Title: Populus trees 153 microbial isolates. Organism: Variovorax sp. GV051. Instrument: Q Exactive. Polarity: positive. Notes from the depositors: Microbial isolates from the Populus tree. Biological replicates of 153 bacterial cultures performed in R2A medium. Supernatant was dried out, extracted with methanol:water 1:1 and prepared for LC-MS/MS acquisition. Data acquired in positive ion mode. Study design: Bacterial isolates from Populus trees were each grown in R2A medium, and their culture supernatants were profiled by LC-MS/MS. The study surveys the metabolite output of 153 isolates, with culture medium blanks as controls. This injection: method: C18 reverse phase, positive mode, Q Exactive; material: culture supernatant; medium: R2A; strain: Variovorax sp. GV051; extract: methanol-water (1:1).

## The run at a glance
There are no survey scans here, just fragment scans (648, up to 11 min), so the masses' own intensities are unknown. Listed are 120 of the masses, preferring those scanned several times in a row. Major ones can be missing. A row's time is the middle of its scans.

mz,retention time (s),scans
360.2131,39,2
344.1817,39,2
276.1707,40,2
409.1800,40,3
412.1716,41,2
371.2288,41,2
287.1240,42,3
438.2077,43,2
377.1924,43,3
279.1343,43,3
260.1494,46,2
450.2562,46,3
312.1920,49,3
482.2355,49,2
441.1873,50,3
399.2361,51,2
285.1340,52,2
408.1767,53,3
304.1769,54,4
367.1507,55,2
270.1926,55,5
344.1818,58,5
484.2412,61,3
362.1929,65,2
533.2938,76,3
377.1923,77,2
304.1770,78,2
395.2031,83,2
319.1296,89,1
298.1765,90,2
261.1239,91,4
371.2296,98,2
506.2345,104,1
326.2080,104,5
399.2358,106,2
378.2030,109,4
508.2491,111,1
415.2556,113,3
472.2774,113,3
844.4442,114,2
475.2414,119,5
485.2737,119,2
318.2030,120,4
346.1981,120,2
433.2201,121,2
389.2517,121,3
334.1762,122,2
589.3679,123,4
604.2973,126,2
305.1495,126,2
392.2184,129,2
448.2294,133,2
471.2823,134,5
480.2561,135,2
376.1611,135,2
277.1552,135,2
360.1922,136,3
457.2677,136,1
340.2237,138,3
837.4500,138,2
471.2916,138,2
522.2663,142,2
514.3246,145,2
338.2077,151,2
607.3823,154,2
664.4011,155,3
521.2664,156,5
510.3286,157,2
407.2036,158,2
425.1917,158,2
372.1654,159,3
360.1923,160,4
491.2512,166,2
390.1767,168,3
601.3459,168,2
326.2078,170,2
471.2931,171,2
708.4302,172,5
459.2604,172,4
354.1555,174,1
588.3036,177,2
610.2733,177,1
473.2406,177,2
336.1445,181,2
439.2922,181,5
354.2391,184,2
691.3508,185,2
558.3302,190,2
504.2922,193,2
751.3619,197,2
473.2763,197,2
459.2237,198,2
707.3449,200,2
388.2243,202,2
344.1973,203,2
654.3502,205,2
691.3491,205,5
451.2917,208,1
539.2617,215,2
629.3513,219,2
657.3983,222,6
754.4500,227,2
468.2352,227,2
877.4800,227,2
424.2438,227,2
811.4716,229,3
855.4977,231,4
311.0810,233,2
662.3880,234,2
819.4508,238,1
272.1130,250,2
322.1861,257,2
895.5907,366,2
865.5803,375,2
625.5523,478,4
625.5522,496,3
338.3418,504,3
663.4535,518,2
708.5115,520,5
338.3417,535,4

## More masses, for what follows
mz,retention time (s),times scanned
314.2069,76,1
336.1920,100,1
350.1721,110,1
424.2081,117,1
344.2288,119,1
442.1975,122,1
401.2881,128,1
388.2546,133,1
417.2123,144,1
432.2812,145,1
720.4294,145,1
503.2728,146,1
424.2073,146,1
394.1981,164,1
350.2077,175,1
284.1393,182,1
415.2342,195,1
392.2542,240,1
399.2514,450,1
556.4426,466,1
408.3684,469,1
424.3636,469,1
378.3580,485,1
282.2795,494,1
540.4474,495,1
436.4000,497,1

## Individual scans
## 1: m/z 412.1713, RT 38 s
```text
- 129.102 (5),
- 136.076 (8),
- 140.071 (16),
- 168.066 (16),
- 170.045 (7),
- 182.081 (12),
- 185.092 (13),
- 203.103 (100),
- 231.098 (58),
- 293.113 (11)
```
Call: [M+H]+ of C18H25N3O8; a weak lead is Thr-Glu-Tyr, CC(O)C(N)C(=O)NC(CCC(=O)O)C(=O)NC(Cc1ccc(O)cc1)C(=O)O or something close to it. (p = 0.52).
Fragment ions: 293.113 = C14H17N2O5+; 231.098 = C9H15N2O5+; 203.103 = C8H15N2O4+; 185.092 = C8H13N2O3+; 182.081 = C9H12NO3+; 170.045 = C7H8NO4+; 168.066 = C8H10NO3+; 140.071 = C7H10NO2+; 136.076 = C8H10NO+
Possible structures for C18H25N3O8 [M+H]+ (probability): Thr-Glu-Tyr, CC(O)C(N)C(=O)NC(CCC(=O)O)C(=O)NC(Cc1ccc(O)cc1)C(=O)O (25%); not listed (75%)

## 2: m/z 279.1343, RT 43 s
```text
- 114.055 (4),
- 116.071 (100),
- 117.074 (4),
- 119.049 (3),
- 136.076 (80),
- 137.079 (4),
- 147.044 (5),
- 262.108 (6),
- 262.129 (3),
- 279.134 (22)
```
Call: [M+H]+ of tyrosyl-proline (C14H18N2O4); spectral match. NC(Cc1ccc(O)cc1)C(=O)N1CCCC1C(=O)O. Compound class: Organic acids and derivatives / Carboxylic acids and derivatives.
Fragment ions: 279.134 = C14H19N2O4+ precursor; 262.108 = C14H16NO4+ loss of NH3; 147.044 = C9H7O2+; 136.076 = C8H10NO+ tyrosine immonium; 119.049 = C8H7O+; 116.071 = C5H10NO2+ (*N1CCCC1C(=O)O); 114.055 = C5H8NO2+ (*N1CCCC1C(=O)O)

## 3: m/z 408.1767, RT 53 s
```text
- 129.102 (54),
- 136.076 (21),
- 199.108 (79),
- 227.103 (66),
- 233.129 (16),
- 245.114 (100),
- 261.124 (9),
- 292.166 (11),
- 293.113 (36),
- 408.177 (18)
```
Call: [M+H]+ of C19H25N3O7; a weak lead is Pro-Glu-Tyr, O=C(O)CCC(NC(=O)C1CCCN1)C(=O)NC(Cc1ccc(O)cc1)C(=O)O or something close to it. (p = 0.52).
Fragment ions: 408.177 = C19H26N3O7+ precursor; 293.113 = C14H17N2O5+; 292.166 = C15H22N3O3+; 261.124 = C14H17N2O3+; 245.114 = C10H17N2O5+; 233.129 = C13H17N2O2+; 227.103 = C10H15N2O4+; 199.108 = C9H15N2O3+; 136.076 = C8H10NO+
Possible structures for C19H25N3O7 [M+H]+ (probability): Pro-Glu-Tyr, O=C(O)CCC(NC(=O)C1CCCN1)C(=O)NC(Cc1ccc(O)cc1)C(=O)O (30%); not listed (70%)

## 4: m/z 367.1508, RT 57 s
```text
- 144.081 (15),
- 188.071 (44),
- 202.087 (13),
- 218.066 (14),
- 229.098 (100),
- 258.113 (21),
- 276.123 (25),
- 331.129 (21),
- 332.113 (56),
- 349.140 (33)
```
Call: [M+H]+ of C17H22N2O7; probably 1-beta-D-Glucopyranosyl-L-tryptophan, NC(Cc1cn(C2OC(CO)C(O)C(O)C2O)c2ccccc12)C(=O)O or a near isomer. (p = 0.83).
Fragment ions: 349.140 = C17H21N2O6+ loss of H2O; 332.113 = C17H18NO6+ loss of H2O + NH3; 331.129 = C17H19N2O5+ loss of 2 H2O; 276.123 = C15H18NO4+ loss of C2H5NO3; 258.113 = C15H16NO3+; 229.098 = C13H13N2O2+; 218.066 = C8H12NO6+; 202.087 = C12H12NO2+; 188.071 = C11H10NO2+; 144.081 = C10H10N+

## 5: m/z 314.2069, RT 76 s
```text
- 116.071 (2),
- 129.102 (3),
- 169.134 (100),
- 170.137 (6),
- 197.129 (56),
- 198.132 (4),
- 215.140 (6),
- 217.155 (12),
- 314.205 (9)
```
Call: [M+H]+ of C15H27N3O4; probably Pro-Val-Val, CC(C)C(NC(=O)C(NC(=O)C1CCCN1)C(C)C)C(=O)O or a near isomer. (p = 0.79). Class: Polypeptides.
Fragment ions: 314.205 = C15H28N3O4+ precursor; 217.155 = C10H21N2O3+ loss of C5H7NO; 215.140 = C10H19N2O3+ loss of C5H9NO; 197.129 = C10H17N2O2+; 169.134 = C9H17N2O+

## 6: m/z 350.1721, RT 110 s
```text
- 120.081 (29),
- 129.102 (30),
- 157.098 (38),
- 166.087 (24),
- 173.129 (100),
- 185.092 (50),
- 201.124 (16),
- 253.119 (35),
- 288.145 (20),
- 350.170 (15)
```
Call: [M+H]+ of C17H23N3O5; a weak lead is Pro-Ser-Phe, O=C(O)C(Cc1ccccc1)NC(=O)C(CO)NC(=O)C1CCCN1 or something close to it. (p = 0.52). Class: Polypeptides.
Fragment ions: 350.170 = C17H24N3O5+ precursor; 253.119 = C12H17N2O4+ loss of C5H7NO; 201.124 = C9H17N2O3+; 185.092 = C8H13N2O3+; 173.129 = C8H17N2O2+; 166.087 = C9H12NO2+; 157.098 = C7H13N2O2+
Possible structures for C17H23N3O5 [M+H]+ (probability): Pro-Ser-Phe, O=C(O)C(Cc1ccccc1)NC(=O)C(CO)NC(=O)C1CCCN1 (35%); not listed (65%)

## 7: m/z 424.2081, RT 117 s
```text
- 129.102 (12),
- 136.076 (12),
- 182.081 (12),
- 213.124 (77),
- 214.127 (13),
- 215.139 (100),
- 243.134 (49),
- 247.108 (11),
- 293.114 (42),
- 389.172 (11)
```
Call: [M+H]+ of C20H29N3O7; a weak lead is Ile-Tyr-Glu, CCC(C)C(N)C(=O)NC(Cc1ccc(O)cc1)C(=O)NC(CCC(=O)O)C(=O)O or something close to it. (p = 0.52).
Fragment ions: 389.172 = C20H25N2O6+ loss of H2O + NH3; 293.114 = C14H17N2O5+; 247.108 = C13H15N2O3+; 243.134 = C11H19N2O4+; 215.139 = C10H19N2O3+; 213.124 = C10H17N2O3+; 182.081 = C9H12NO3+; 136.076 = C8H10NO+

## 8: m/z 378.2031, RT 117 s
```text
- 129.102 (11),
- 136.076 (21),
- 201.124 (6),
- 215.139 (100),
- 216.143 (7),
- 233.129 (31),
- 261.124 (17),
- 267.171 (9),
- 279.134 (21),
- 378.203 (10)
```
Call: [M+H]+ of C19H27N3O5; probably Tyr-Pro-Val, CC(C)C(NC(=O)C1CCCN1C(=O)C(N)Cc1ccc(O)cc1)C(=O)O or a near isomer. (p = 0.71).
Fragment ions: 378.203 = C19H28N3O5+ precursor; 279.134 = C14H19N2O4+ loss of C5H9NO; 267.171 = C14H23N2O3+; 261.124 = C14H17N2O3+; 233.129 = C13H17N2O2+; 215.139 = C10H19N2O3+; 201.124 = C9H17N2O3+; 136.076 = C8H10NO+

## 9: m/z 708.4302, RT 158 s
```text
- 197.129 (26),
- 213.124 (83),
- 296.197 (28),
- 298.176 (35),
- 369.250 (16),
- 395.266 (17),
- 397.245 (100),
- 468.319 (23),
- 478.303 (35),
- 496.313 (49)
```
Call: [M+H]+ of C34H57N7O9; probably CC(C)C(NC(=O)C(NC(=O)C1CCCN1C(=O)C(N)C(C)O)C(C)C)C(=O)NC(C(=O)N1CCCC1C(=O)N1CCCC1C(=O)O)C(C)C or a near isomer. (p = 0.80). Class: Polypeptides.
Fragment ions: 496.313 = C24H42N5O6+; 298.176 = C14H24N3O4+; 296.197 = C15H26N3O3+; 213.124 = C10H17N2O3+; 197.129 = C10H17N2O2+

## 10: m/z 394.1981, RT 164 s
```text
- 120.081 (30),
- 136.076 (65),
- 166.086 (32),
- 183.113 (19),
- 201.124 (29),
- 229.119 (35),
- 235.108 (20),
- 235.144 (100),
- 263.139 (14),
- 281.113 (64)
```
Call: [M+H]+ of C19H27N3O6; a weak lead is Leu-Asp-Phe, CC(C)CC(N)C(=O)NC(CC(=O)O)C(=O)NC(Cc1ccccc1)C(=O)O or something close to it. (p = 0.50).
Fragment ions: 281.113 = C13H17N2O5+; 263.139 = C14H19N2O3+; 235.144 = C13H19N2O2+; 235.108 = C12H15N2O3+; 229.119 = C10H17N2O4+; 201.124 = C9H17N2O3+; 183.113 = C9H15N2O2+; 166.086 = C9H12NO2+; 136.076 = C8H10NO+

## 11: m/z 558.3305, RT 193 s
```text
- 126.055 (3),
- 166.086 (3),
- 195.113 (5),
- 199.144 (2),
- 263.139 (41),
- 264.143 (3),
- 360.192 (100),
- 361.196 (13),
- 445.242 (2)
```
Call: [M+H]+ of C29H43N5O6; probably CC(C)C(N)C(=O)NC(C(=O)N1CCCC1C(=O)N1CCCC1C(=O)NC(Cc1ccccc1)C(=O)O)C(C)C or a near isomer. (p = 0.78). Class: Polypeptides.
Fragment ions: 360.192 = C19H26N3O4+; 263.139 = C14H19N2O3+; 195.113 = C10H15N2O2+

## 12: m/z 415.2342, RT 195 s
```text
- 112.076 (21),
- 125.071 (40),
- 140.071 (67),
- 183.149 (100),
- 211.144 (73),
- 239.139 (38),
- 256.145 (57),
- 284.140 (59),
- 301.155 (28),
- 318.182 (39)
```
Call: [M+H]+ of C22H30N4O4; a weak lead is CC(C)CC(NC(=O)C1CCCN1)C(=O)NC(Cc1c[nH]c2ccccc12)C(=O)O or something close to it. (p = 0.51).
Fragment ions: 318.182 = C17H24N3O3+ loss of C5H7NO; 301.155 = C17H21N2O3+; 284.140 = C16H18N3O2+; 256.145 = C15H18N3O+; 239.139 = C12H19N2O3+; 211.144 = C11H19N2O2+; 183.149 = C10H19N2O+; 140.071 = C7H10NO2+; 125.071 = C6H9N2O+; 112.076 = C6H10NO+

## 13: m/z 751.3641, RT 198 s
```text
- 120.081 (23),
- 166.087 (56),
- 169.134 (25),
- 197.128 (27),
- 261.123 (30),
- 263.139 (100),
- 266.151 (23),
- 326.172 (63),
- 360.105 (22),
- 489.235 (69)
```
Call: [M+H]+ of C38H50N6O10; a weak lead is CC(C)C(NC(=O)C1CCCN1C(=O)C(N)Cc1ccc(O)cc1)C(=O)NC(CCC(=O)O)C(=O)N1CCCC1C(=O)NC(Cc1ccccc1)C(=O)O or something close to it. (p = 0.51). Class: Carboxylic acids and derivatives.
Fragment ions: 489.235 = C24H33N4O7+; 360.105 = C13H18N3O9+; 326.172 = C15H24N3O5+; 266.151 = C13H20N3O3+; 263.139 = C14H19N2O3+; 261.123 = C14H17N2O3+; 197.128 = C10H17N2O2+; 169.134 = C9H17N2O+; 166.087 = C9H12NO2+
Possible structures for C38H50N6O10 [M+H]+ (probability): CC(C)C(NC(=O)C1CCCN1C(=O)C(N)Cc1ccc(O)cc1)C(=O)NC(CCC(=O)O)C(=O)N1CCCC1C(=O)NC(Cc1ccccc1)C(=O)O (22%); CC(C)C(NC(=O)C(N)Cc1ccc(O)cc1)C(=O)N1CCCC1C(=O)NC(CCC(=O)O)C(=O)N1CCCC1C(=O)NC(Cc1ccccc1)C(=O)O (5%); not listed (73%)

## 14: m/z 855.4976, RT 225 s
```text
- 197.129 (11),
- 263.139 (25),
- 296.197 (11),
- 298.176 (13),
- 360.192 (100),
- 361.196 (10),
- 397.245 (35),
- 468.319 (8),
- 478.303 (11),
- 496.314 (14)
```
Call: [M+H]+ of C43H66N8O10; a weak lead is CC(C)C(NC(=O)C(NC(=O)C1CCCN1C(=O)C(N)C(C)O)C(C)C)C(=O)NC(C(=O)N1CCCC1C(=O)N1CCCC1C(=O)NC(Cc1ccccc1)C(=O)O)C(C)C or something close to it. (p = 0.63). Class: Polypeptides.
Fragment ions: 298.176 = C14H24N3O4+; 296.197 = C15H26N3O3+; 263.139 = C14H19N2O3+; 197.129 = C10H17N2O2+

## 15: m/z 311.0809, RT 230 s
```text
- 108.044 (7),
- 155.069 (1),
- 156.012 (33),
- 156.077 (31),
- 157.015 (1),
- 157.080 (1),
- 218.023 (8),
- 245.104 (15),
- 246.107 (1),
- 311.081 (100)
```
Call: Putatively Sulfadimethoxine (C12H14N4O4S, [M+H]+): COc1cc(NS(=O)(=O)c2ccc(N)cc2)nc(OC)n1. Class: Benzenoids > Benzene and substituted derivatives.
Fragment ions: 311.081 = C12H15N4O4S+ precursor; 245.104 = C12H13N4O2+ loss of H2O2S; 218.023 = C6H8N3O4S+ (*S(=O)(=O)Nc1cc(OC)nc(OC)n1); 156.077 = C6H10N3O2+ (*Nc1cc(OC)nc(OC)n1); 156.012 = C6H6NO2S+ (*S(=O)(=O)c1ccc(N)cc1); 108.044 = C6H6NO+

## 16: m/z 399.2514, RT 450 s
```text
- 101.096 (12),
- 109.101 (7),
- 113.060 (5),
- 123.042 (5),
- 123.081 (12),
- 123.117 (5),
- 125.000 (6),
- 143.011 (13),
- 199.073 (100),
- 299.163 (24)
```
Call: [M+H]+ of C18H39O7P. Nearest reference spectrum Tri(butoxyethyl)phosphate, CCCCOCCOP(=O)(OCCOCCCC)OCCOCCCC; the fit is partial, so an isomer is as likely. Class: Organic phosphoric acids and derivatives.
Fragment ions: 299.163 = C12H28O6P+; 199.073 = C6H16O5P+; 143.011 = C2H8O5P+; 125.000 = C2H6O4P+

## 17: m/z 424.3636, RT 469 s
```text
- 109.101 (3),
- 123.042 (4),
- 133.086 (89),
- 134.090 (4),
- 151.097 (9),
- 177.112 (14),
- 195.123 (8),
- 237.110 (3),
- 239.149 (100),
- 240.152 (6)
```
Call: [M+NH4]+ of C22H46O6; probably Laureth-5, CCCCCCCCCCCCOCCOCCOCCOCCOCCO or a near isomer. (p = 0.79). Class: Organooxygen compounds.
Fragment ions: 239.149 = C10H23O6+; 195.123 = C8H19O5+; 151.097 = C6H15O4+
Possible structures for C22H46O6 [M+NH4]+ (probability): Laureth-5, CCCCCCCCCCCCOCCOCCOCCOCCOCCO (44%); CCCCCCCCCCC(C)OCCOCCOCCOCCOCCO (17%); CCCCCCCCCC(CC)OCCOCCOCCOCCOCCO (4%); CCCCCCCC(CCCC)OCCOCCOCCOCCOCCO (3%); not listed (32%)

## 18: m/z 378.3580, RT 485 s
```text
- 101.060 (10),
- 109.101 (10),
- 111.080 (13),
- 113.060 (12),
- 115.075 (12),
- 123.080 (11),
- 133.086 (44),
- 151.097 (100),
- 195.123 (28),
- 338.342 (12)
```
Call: [M+NH4]+ of C21H44O4; a weak lead is 2-[2-(2-pentadecoxyethoxy)ethoxy]ethanol, CCCCCCCCCCCCCCCOCCOCCOCCO or something close to it. (p = 0.54).
Fragment ions: 151.097 = C6H15O4+; 123.080 = C8H11O+; 115.075 = C6H11O2+; 113.060 = C6H9O2+; 111.080 = C7H11O+; 109.101 = C8H13+; 101.060 = C5H9O2+

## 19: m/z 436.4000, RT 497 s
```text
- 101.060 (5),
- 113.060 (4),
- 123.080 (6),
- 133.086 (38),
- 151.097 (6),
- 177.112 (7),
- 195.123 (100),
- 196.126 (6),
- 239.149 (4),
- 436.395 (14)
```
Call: [M+NH4]+ of C24H50O5; a weak lead is 2-[2-[2-(2-hexadecoxyethoxy)ethoxy]ethoxy]ethanol, CCCCCCCCCCCCCCCCOCCOCCOCCOCCO or something close to it. (p = 0.68). Class: Organooxygen compounds.
Fragment ions: 436.395 = C24H54NO5+ precursor; 195.123 = C8H19O5+; 151.097 = C6H15O4+; 123.080 = C8H11O+; 113.060 = C6H9O2+; 101.060 = C5H9O2+

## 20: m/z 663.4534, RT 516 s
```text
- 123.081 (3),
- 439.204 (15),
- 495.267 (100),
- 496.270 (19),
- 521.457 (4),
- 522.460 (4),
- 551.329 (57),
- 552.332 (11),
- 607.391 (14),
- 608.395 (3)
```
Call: Likely Tris(2,4-di-tert-butylphenyl)phosphate, CC(C)(C)c1ccc(OP(=O)(Oc2ccc(C(C)(C)C)cc2C(C)(C)C)Oc2ccc(C(C)(C)C)cc2C(C)(C)C)c(C(C)(C)C)c1 (C42H63O4P, [M+H]+). (p = 0.83). Class: Organic phosphoric acids and derivatives.
Fragment ions: 607.391 = C38H56O4P+ loss of C4H8; 551.329 = C34H48O4P+; 495.267 = C30H40O4P+; 439.204 = C26H32O4P+
Possible structures for C42H63O4P [M+H]+ (probability): Tris(2,4-di-tert-butylphenyl)phosphate, CC(C)(C)c1ccc(OP(=O)(Oc2ccc(C(C)(C)C)cc2C(C)(C)C)Oc2ccc(C(C)(C)C)cc2C(C)(C)C)c(C(C)(C)C)c1 (83%); not listed (17%)

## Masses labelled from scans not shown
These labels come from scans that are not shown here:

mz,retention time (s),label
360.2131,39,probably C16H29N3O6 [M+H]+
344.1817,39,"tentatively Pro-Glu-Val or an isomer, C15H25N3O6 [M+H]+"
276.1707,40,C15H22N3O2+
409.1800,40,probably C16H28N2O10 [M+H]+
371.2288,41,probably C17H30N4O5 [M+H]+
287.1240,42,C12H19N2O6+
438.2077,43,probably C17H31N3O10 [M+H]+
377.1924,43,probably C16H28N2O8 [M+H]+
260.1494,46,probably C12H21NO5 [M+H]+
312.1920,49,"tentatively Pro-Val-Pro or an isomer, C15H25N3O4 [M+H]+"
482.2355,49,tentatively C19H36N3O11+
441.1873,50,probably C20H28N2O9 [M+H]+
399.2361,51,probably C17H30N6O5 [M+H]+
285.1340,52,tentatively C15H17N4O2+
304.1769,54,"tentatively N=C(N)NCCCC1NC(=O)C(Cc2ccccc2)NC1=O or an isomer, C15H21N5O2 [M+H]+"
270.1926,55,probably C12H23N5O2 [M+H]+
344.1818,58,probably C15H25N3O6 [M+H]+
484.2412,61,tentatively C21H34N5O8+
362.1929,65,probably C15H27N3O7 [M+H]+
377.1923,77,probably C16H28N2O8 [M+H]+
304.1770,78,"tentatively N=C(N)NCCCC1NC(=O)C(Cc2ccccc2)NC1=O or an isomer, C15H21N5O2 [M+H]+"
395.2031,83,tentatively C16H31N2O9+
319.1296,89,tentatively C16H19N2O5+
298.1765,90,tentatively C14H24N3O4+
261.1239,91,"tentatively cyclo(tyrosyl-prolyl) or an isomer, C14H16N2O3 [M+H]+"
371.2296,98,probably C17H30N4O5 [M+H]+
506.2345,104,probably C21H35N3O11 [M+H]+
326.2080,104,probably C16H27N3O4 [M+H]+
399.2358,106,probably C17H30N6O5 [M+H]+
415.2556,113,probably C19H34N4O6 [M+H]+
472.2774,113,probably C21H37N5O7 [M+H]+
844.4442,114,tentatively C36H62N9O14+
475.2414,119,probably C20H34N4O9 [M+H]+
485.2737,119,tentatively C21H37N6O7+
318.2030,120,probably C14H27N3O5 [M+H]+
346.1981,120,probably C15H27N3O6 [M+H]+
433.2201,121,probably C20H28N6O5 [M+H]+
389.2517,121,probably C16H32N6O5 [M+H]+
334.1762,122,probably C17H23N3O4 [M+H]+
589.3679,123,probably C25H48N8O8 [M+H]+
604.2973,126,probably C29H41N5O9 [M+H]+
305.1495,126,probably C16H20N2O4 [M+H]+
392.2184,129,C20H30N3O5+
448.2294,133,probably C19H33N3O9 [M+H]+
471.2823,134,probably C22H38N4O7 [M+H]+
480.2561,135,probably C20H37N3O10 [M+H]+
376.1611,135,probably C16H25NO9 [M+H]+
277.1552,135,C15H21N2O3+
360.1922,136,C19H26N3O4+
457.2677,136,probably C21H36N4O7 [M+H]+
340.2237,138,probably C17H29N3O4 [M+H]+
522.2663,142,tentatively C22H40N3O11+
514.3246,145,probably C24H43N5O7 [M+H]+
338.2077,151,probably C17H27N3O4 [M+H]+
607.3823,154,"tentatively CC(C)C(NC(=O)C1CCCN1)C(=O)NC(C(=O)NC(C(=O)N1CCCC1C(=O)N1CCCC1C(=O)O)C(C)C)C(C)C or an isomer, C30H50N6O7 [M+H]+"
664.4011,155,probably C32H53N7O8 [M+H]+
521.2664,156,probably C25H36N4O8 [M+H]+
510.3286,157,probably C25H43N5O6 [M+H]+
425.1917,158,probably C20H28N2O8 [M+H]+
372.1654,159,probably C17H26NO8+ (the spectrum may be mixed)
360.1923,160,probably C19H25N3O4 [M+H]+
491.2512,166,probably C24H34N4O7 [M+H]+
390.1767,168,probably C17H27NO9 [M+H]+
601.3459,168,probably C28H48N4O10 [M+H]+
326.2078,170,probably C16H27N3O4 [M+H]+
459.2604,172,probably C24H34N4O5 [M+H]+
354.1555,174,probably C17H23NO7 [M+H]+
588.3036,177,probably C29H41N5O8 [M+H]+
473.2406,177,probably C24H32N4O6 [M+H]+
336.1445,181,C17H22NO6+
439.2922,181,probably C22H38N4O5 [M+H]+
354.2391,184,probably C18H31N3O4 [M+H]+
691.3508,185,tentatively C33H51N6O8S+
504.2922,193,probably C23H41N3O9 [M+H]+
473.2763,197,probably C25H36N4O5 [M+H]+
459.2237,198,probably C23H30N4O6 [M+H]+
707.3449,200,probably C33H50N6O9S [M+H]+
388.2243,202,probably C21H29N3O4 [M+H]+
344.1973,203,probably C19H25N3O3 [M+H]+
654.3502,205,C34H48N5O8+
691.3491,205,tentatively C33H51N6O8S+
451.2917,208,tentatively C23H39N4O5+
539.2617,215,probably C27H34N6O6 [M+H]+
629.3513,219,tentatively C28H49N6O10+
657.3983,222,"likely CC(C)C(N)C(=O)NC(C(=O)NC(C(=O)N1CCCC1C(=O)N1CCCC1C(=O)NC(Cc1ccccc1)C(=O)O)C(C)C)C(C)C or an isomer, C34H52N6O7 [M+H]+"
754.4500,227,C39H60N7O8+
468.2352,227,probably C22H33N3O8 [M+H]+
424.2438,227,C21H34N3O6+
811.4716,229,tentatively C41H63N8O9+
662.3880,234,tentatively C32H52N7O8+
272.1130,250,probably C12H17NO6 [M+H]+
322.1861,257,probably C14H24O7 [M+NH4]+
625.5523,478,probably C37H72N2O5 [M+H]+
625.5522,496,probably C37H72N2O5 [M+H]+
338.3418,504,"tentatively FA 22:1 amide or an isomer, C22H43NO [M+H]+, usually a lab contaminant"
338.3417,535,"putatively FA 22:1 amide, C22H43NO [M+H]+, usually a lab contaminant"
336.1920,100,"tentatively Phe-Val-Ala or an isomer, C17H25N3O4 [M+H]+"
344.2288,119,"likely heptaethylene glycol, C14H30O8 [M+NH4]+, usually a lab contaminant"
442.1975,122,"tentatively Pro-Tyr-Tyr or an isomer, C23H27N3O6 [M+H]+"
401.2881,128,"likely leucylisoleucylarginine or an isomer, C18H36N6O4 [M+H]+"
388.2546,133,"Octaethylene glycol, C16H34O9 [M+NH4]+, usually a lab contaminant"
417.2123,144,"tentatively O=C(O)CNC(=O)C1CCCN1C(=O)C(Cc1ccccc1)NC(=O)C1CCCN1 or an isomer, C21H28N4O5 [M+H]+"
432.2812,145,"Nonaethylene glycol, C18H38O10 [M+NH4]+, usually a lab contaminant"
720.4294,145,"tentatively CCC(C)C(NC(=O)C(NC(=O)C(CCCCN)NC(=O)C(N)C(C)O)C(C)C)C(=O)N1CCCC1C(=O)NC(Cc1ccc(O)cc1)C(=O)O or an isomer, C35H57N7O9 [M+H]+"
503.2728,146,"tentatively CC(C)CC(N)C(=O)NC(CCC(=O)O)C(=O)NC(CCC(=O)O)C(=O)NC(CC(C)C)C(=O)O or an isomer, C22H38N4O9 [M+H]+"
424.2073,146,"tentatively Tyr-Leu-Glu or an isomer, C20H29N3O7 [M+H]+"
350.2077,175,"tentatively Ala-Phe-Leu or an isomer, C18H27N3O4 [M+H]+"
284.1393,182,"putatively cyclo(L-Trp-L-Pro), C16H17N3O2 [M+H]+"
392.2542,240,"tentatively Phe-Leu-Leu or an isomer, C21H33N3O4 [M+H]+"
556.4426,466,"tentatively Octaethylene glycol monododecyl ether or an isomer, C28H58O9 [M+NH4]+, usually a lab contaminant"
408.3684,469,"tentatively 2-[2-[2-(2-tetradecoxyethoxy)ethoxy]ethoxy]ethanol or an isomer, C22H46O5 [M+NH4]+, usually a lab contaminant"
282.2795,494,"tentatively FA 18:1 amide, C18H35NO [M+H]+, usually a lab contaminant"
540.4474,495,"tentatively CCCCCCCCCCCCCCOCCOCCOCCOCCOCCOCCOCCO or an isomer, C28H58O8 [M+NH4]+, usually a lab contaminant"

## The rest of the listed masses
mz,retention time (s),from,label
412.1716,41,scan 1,"tentatively Thr-Glu-Tyr or an isomer, C18H25N3O8 [M+H]+"
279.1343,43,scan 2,"putatively tyrosyl-proline, C14H18N2O4 [M+H]+"
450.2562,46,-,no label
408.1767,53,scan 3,"tentatively Pro-Glu-Tyr or an isomer, C19H25N3O7 [M+H]+"
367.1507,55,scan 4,"likely 1-beta-D-Glucopyranosyl-L-tryptophan or an isomer, C17H22N2O7 [M+H]+"
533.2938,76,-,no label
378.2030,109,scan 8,"likely Tyr-Pro-Val or an isomer, C19H27N3O5 [M+H]+"
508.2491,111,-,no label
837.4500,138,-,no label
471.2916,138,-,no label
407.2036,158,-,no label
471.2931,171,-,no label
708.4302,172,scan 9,"likely CC(C)C(NC(=O)C(NC(=O)C1CCCN1C(=O)C(N)C(C)O)C(C)C)C(=O)NC(C(=O)N1CCCC1C(=O)N1CCCC1C(=O)O)C(C)C or an isomer, C34H57N7O9 [M+H]+"
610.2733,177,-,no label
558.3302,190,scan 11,"likely CC(C)C(N)C(=O)NC(C(=O)N1CCCC1C(=O)N1CCCC1C(=O)NC(Cc1ccccc1)C(=O)O)C(C)C or an isomer, C29H43N5O6 [M+H]+"
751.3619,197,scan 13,"tentatively CC(C)C(NC(=O)C1CCCN1C(=O)C(N)Cc1ccc(O)cc1)C(=O)NC(CCC(=O)O)C(=O)N1CCCC1C(=O)NC(Cc1ccccc1)C(=O)O or an isomer, C38H50N6O10 [M+H]+"
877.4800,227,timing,probably [M+Na]+ of the molecule that gives 855.4977 (C43H66N8O10)
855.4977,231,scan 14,"tentatively CC(C)C(NC(=O)C(NC(=O)C1CCCN1C(=O)C(N)C(C)O)C(C)C)C(=O)NC(C(=O)N1CCCC1C(=O)N1CCCC1C(=O)NC(Cc1ccccc1)C(=O)O)C(C)C or an isomer, C43H66N8O10 [M+H]+"
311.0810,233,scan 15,"putatively Sulfadimethoxine, C12H14N4O4S [M+H]+, often an added standard"
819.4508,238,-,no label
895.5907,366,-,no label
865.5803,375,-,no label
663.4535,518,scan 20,"likely Tris(2,4-di-tert-butylphenyl)phosphate, C42H63O4P [M+H]+, usually a lab contaminant"
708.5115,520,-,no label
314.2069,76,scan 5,"likely Pro-Val-Val or an isomer, C15H27N3O4 [M+H]+"
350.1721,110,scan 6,"tentatively Pro-Ser-Phe or an isomer, C17H23N3O5 [M+H]+"
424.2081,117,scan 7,"tentatively Ile-Tyr-Glu or an isomer, C20H29N3O7 [M+H]+"
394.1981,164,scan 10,"tentatively Leu-Asp-Phe or an isomer, C19H27N3O6 [M+H]+"
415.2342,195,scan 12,"tentatively CC(C)CC(NC(=O)C1CCCN1)C(=O)NC(Cc1c[nH]c2ccccc12)C(=O)O or an isomer, C22H30N4O4 [M+H]+"
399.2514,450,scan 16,"tentatively Tri(butoxyethyl)phosphate or an isomer, C18H39O7P [M+H]+, usually a lab contaminant"
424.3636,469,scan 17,"likely Laureth-5 or an isomer, C22H46O6 [M+NH4]+, usually a lab contaminant"
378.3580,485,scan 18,"tentatively 2-[2-(2-pentadecoxyethoxy)ethoxy]ethanol or an isomer, C21H44O4 [M+NH4]+, usually a lab contaminant"
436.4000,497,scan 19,"tentatively 2-[2-[2-(2-hexadecoxyethoxy)ethoxy]ethoxy]ethanol or an isomer, C24H50O5 [M+NH4]+, usually a lab contaminant"

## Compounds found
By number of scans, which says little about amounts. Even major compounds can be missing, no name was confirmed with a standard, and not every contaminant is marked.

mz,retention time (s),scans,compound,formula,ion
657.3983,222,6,likely CC(C)C(N)C(=O)NC(C(=O)NC(C(=O)N1CCCC1C(=O)N1CCCC1C(=O)NC(Cc1ccccc1)C(=O)O)C(C)C)C(C)C or an isomer,C34H52N6O7,[M+H]+
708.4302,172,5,likely CC(C)C(NC(=O)C(NC(=O)C1CCCN1C(=O)C(N)C(C)O)C(C)C)C(=O)NC(C(=O)N1CCCC1C(=O)N1CCCC1C(=O)O)C(C)C or an isomer,C34H57N7O9,[M+H]+
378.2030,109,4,likely Tyr-Pro-Val or an isomer,C19H27N3O5,[M+H]+
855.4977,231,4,tentatively CC(C)C(NC(=O)C(NC(=O)C1CCCN1C(=O)C(N)C(C)O)C(C)C)C(=O)NC(C(=O)N1CCCC1C(=O)N1CCCC1C(=O)NC(Cc1ccccc1)C(=O)O)C(C)C or an isomer,C43H66N8O10,[M+H]+
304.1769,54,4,tentatively N=C(N)NCCCC1NC(=O)C(Cc2ccccc2)NC1=O or an isomer,C15H21N5O2,[M+H]+
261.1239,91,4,tentatively cyclo(tyrosyl-prolyl) or an isomer,C14H16N2O3,[M+H]+
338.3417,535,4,"putatively FA 22:1 amide, usually a lab contaminant",C22H43NO,[M+H]+
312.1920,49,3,tentatively Pro-Val-Pro or an isomer,C15H25N3O4,[M+H]+
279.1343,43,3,putatively tyrosyl-proline,C14H18N2O4,[M+H]+
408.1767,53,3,tentatively Pro-Glu-Tyr or an isomer,C19H25N3O7,[M+H]+
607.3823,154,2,tentatively CC(C)C(NC(=O)C1CCCN1)C(=O)NC(C(=O)NC(C(=O)N1CCCC1C(=O)N1CCCC1C(=O)O)C(C)C)C(C)C or an isomer,C30H50N6O7,[M+H]+
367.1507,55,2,likely 1-beta-D-Glucopyranosyl-L-tryptophan or an isomer,C17H22N2O7,[M+H]+
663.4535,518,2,"likely Tris(2,4-di-tert-butylphenyl)phosphate, usually a lab contaminant",C42H63O4P,[M+H]+
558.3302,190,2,likely CC(C)C(N)C(=O)NC(C(=O)N1CCCC1C(=O)N1CCCC1C(=O)NC(Cc1ccccc1)C(=O)O)C(C)C or an isomer,C29H43N5O6,[M+H]+
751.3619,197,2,tentatively CC(C)C(NC(=O)C1CCCN1C(=O)C(N)Cc1ccc(O)cc1)C(=O)NC(CCC(=O)O)C(=O)N1CCCC1C(=O)NC(Cc1ccccc1)C(=O)O or an isomer,C38H50N6O10,[M+H]+
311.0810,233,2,"putatively Sulfadimethoxine, often an added standard",C12H14N4O4S,[M+H]+
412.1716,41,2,tentatively Thr-Glu-Tyr or an isomer,C18H25N3O8,[M+H]+
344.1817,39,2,tentatively Pro-Glu-Val or an isomer,C15H25N3O6,[M+H]+
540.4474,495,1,"tentatively CCCCCCCCCCCCCCOCCOCCOCCOCCOCCOCCOCCO or an isomer, usually a lab contaminant",C28H58O8,[M+NH4]+
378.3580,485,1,"tentatively 2-[2-(2-pentadecoxyethoxy)ethoxy]ethanol or an isomer, usually a lab contaminant",C21H44O4,[M+NH4]+
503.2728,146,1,tentatively CC(C)CC(N)C(=O)NC(CCC(=O)O)C(=O)NC(CCC(=O)O)C(=O)NC(CC(C)C)C(=O)O or an isomer,C22H38N4O9,[M+H]+
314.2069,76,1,likely Pro-Val-Val or an isomer,C15H27N3O4,[M+H]+
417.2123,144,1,tentatively O=C(O)CNC(=O)C1CCCN1C(=O)C(Cc1ccccc1)NC(=O)C1CCCN1 or an isomer,C21H28N4O5,[M+H]+
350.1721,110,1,tentatively Pro-Ser-Phe or an isomer,C17H23N3O5,[M+H]+
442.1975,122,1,tentatively Pro-Tyr-Tyr or an isomer,C23H27N3O6,[M+H]+
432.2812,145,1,"Nonaethylene glycol, usually a lab contaminant",C18H38O10,[M+NH4]+
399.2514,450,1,"tentatively Tri(butoxyethyl)phosphate or an isomer, usually a lab contaminant",C18H39O7P,[M+H]+
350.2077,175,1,tentatively Ala-Phe-Leu or an isomer,C18H27N3O4,[M+H]+
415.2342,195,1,tentatively CC(C)CC(NC(=O)C1CCCN1)C(=O)NC(Cc1c[nH]c2ccccc12)C(=O)O or an isomer,C22H30N4O4,[M+H]+
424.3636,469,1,"likely Laureth-5 or an isomer, usually a lab contaminant",C22H46O6,[M+NH4]+
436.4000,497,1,"tentatively 2-[2-[2-(2-hexadecoxyethoxy)ethoxy]ethoxy]ethanol or an isomer, usually a lab contaminant",C24H50O5,[M+NH4]+
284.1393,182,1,putatively cyclo(L-Trp-L-Pro),C16H17N3O2,[M+H]+
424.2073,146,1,tentatively Tyr-Leu-Glu or an isomer,C20H29N3O7,[M+H]+
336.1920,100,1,tentatively Phe-Val-Ala or an isomer,C17H25N3O4,[M+H]+
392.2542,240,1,tentatively Phe-Leu-Leu or an isomer,C21H33N3O4,[M+H]+
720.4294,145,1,tentatively CCC(C)C(NC(=O)C(NC(=O)C(CCCCN)NC(=O)C(N)C(C)O)C(C)C)C(=O)N1CCCC1C(=O)NC(Cc1ccc(O)cc1)C(=O)O or an isomer,C35H57N7O9,[M+H]+
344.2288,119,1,"likely heptaethylene glycol, usually a lab contaminant",C14H30O8,[M+NH4]+
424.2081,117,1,tentatively Ile-Tyr-Glu or an isomer,C20H29N3O7,[M+H]+
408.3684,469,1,"tentatively 2-[2-[2-(2-tetradecoxyethoxy)ethoxy]ethoxy]ethanol or an isomer, usually a lab contaminant",C22H46O5,[M+NH4]+
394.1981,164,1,tentatively Leu-Asp-Phe or an isomer,C19H27N3O6,[M+H]+
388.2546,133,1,"Octaethylene glycol, usually a lab contaminant",C16H34O9,[M+NH4]+
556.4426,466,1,"tentatively Octaethylene glycol monododecyl ether or an isomer, usually a lab contaminant",C28H58O9,[M+NH4]+
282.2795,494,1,"tentatively FA 18:1 amide, usually a lab contaminant",C18H35NO,[M+H]+
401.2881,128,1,likely leucylisoleucylarginine or an isomer,C18H36N6O4,[M+H]+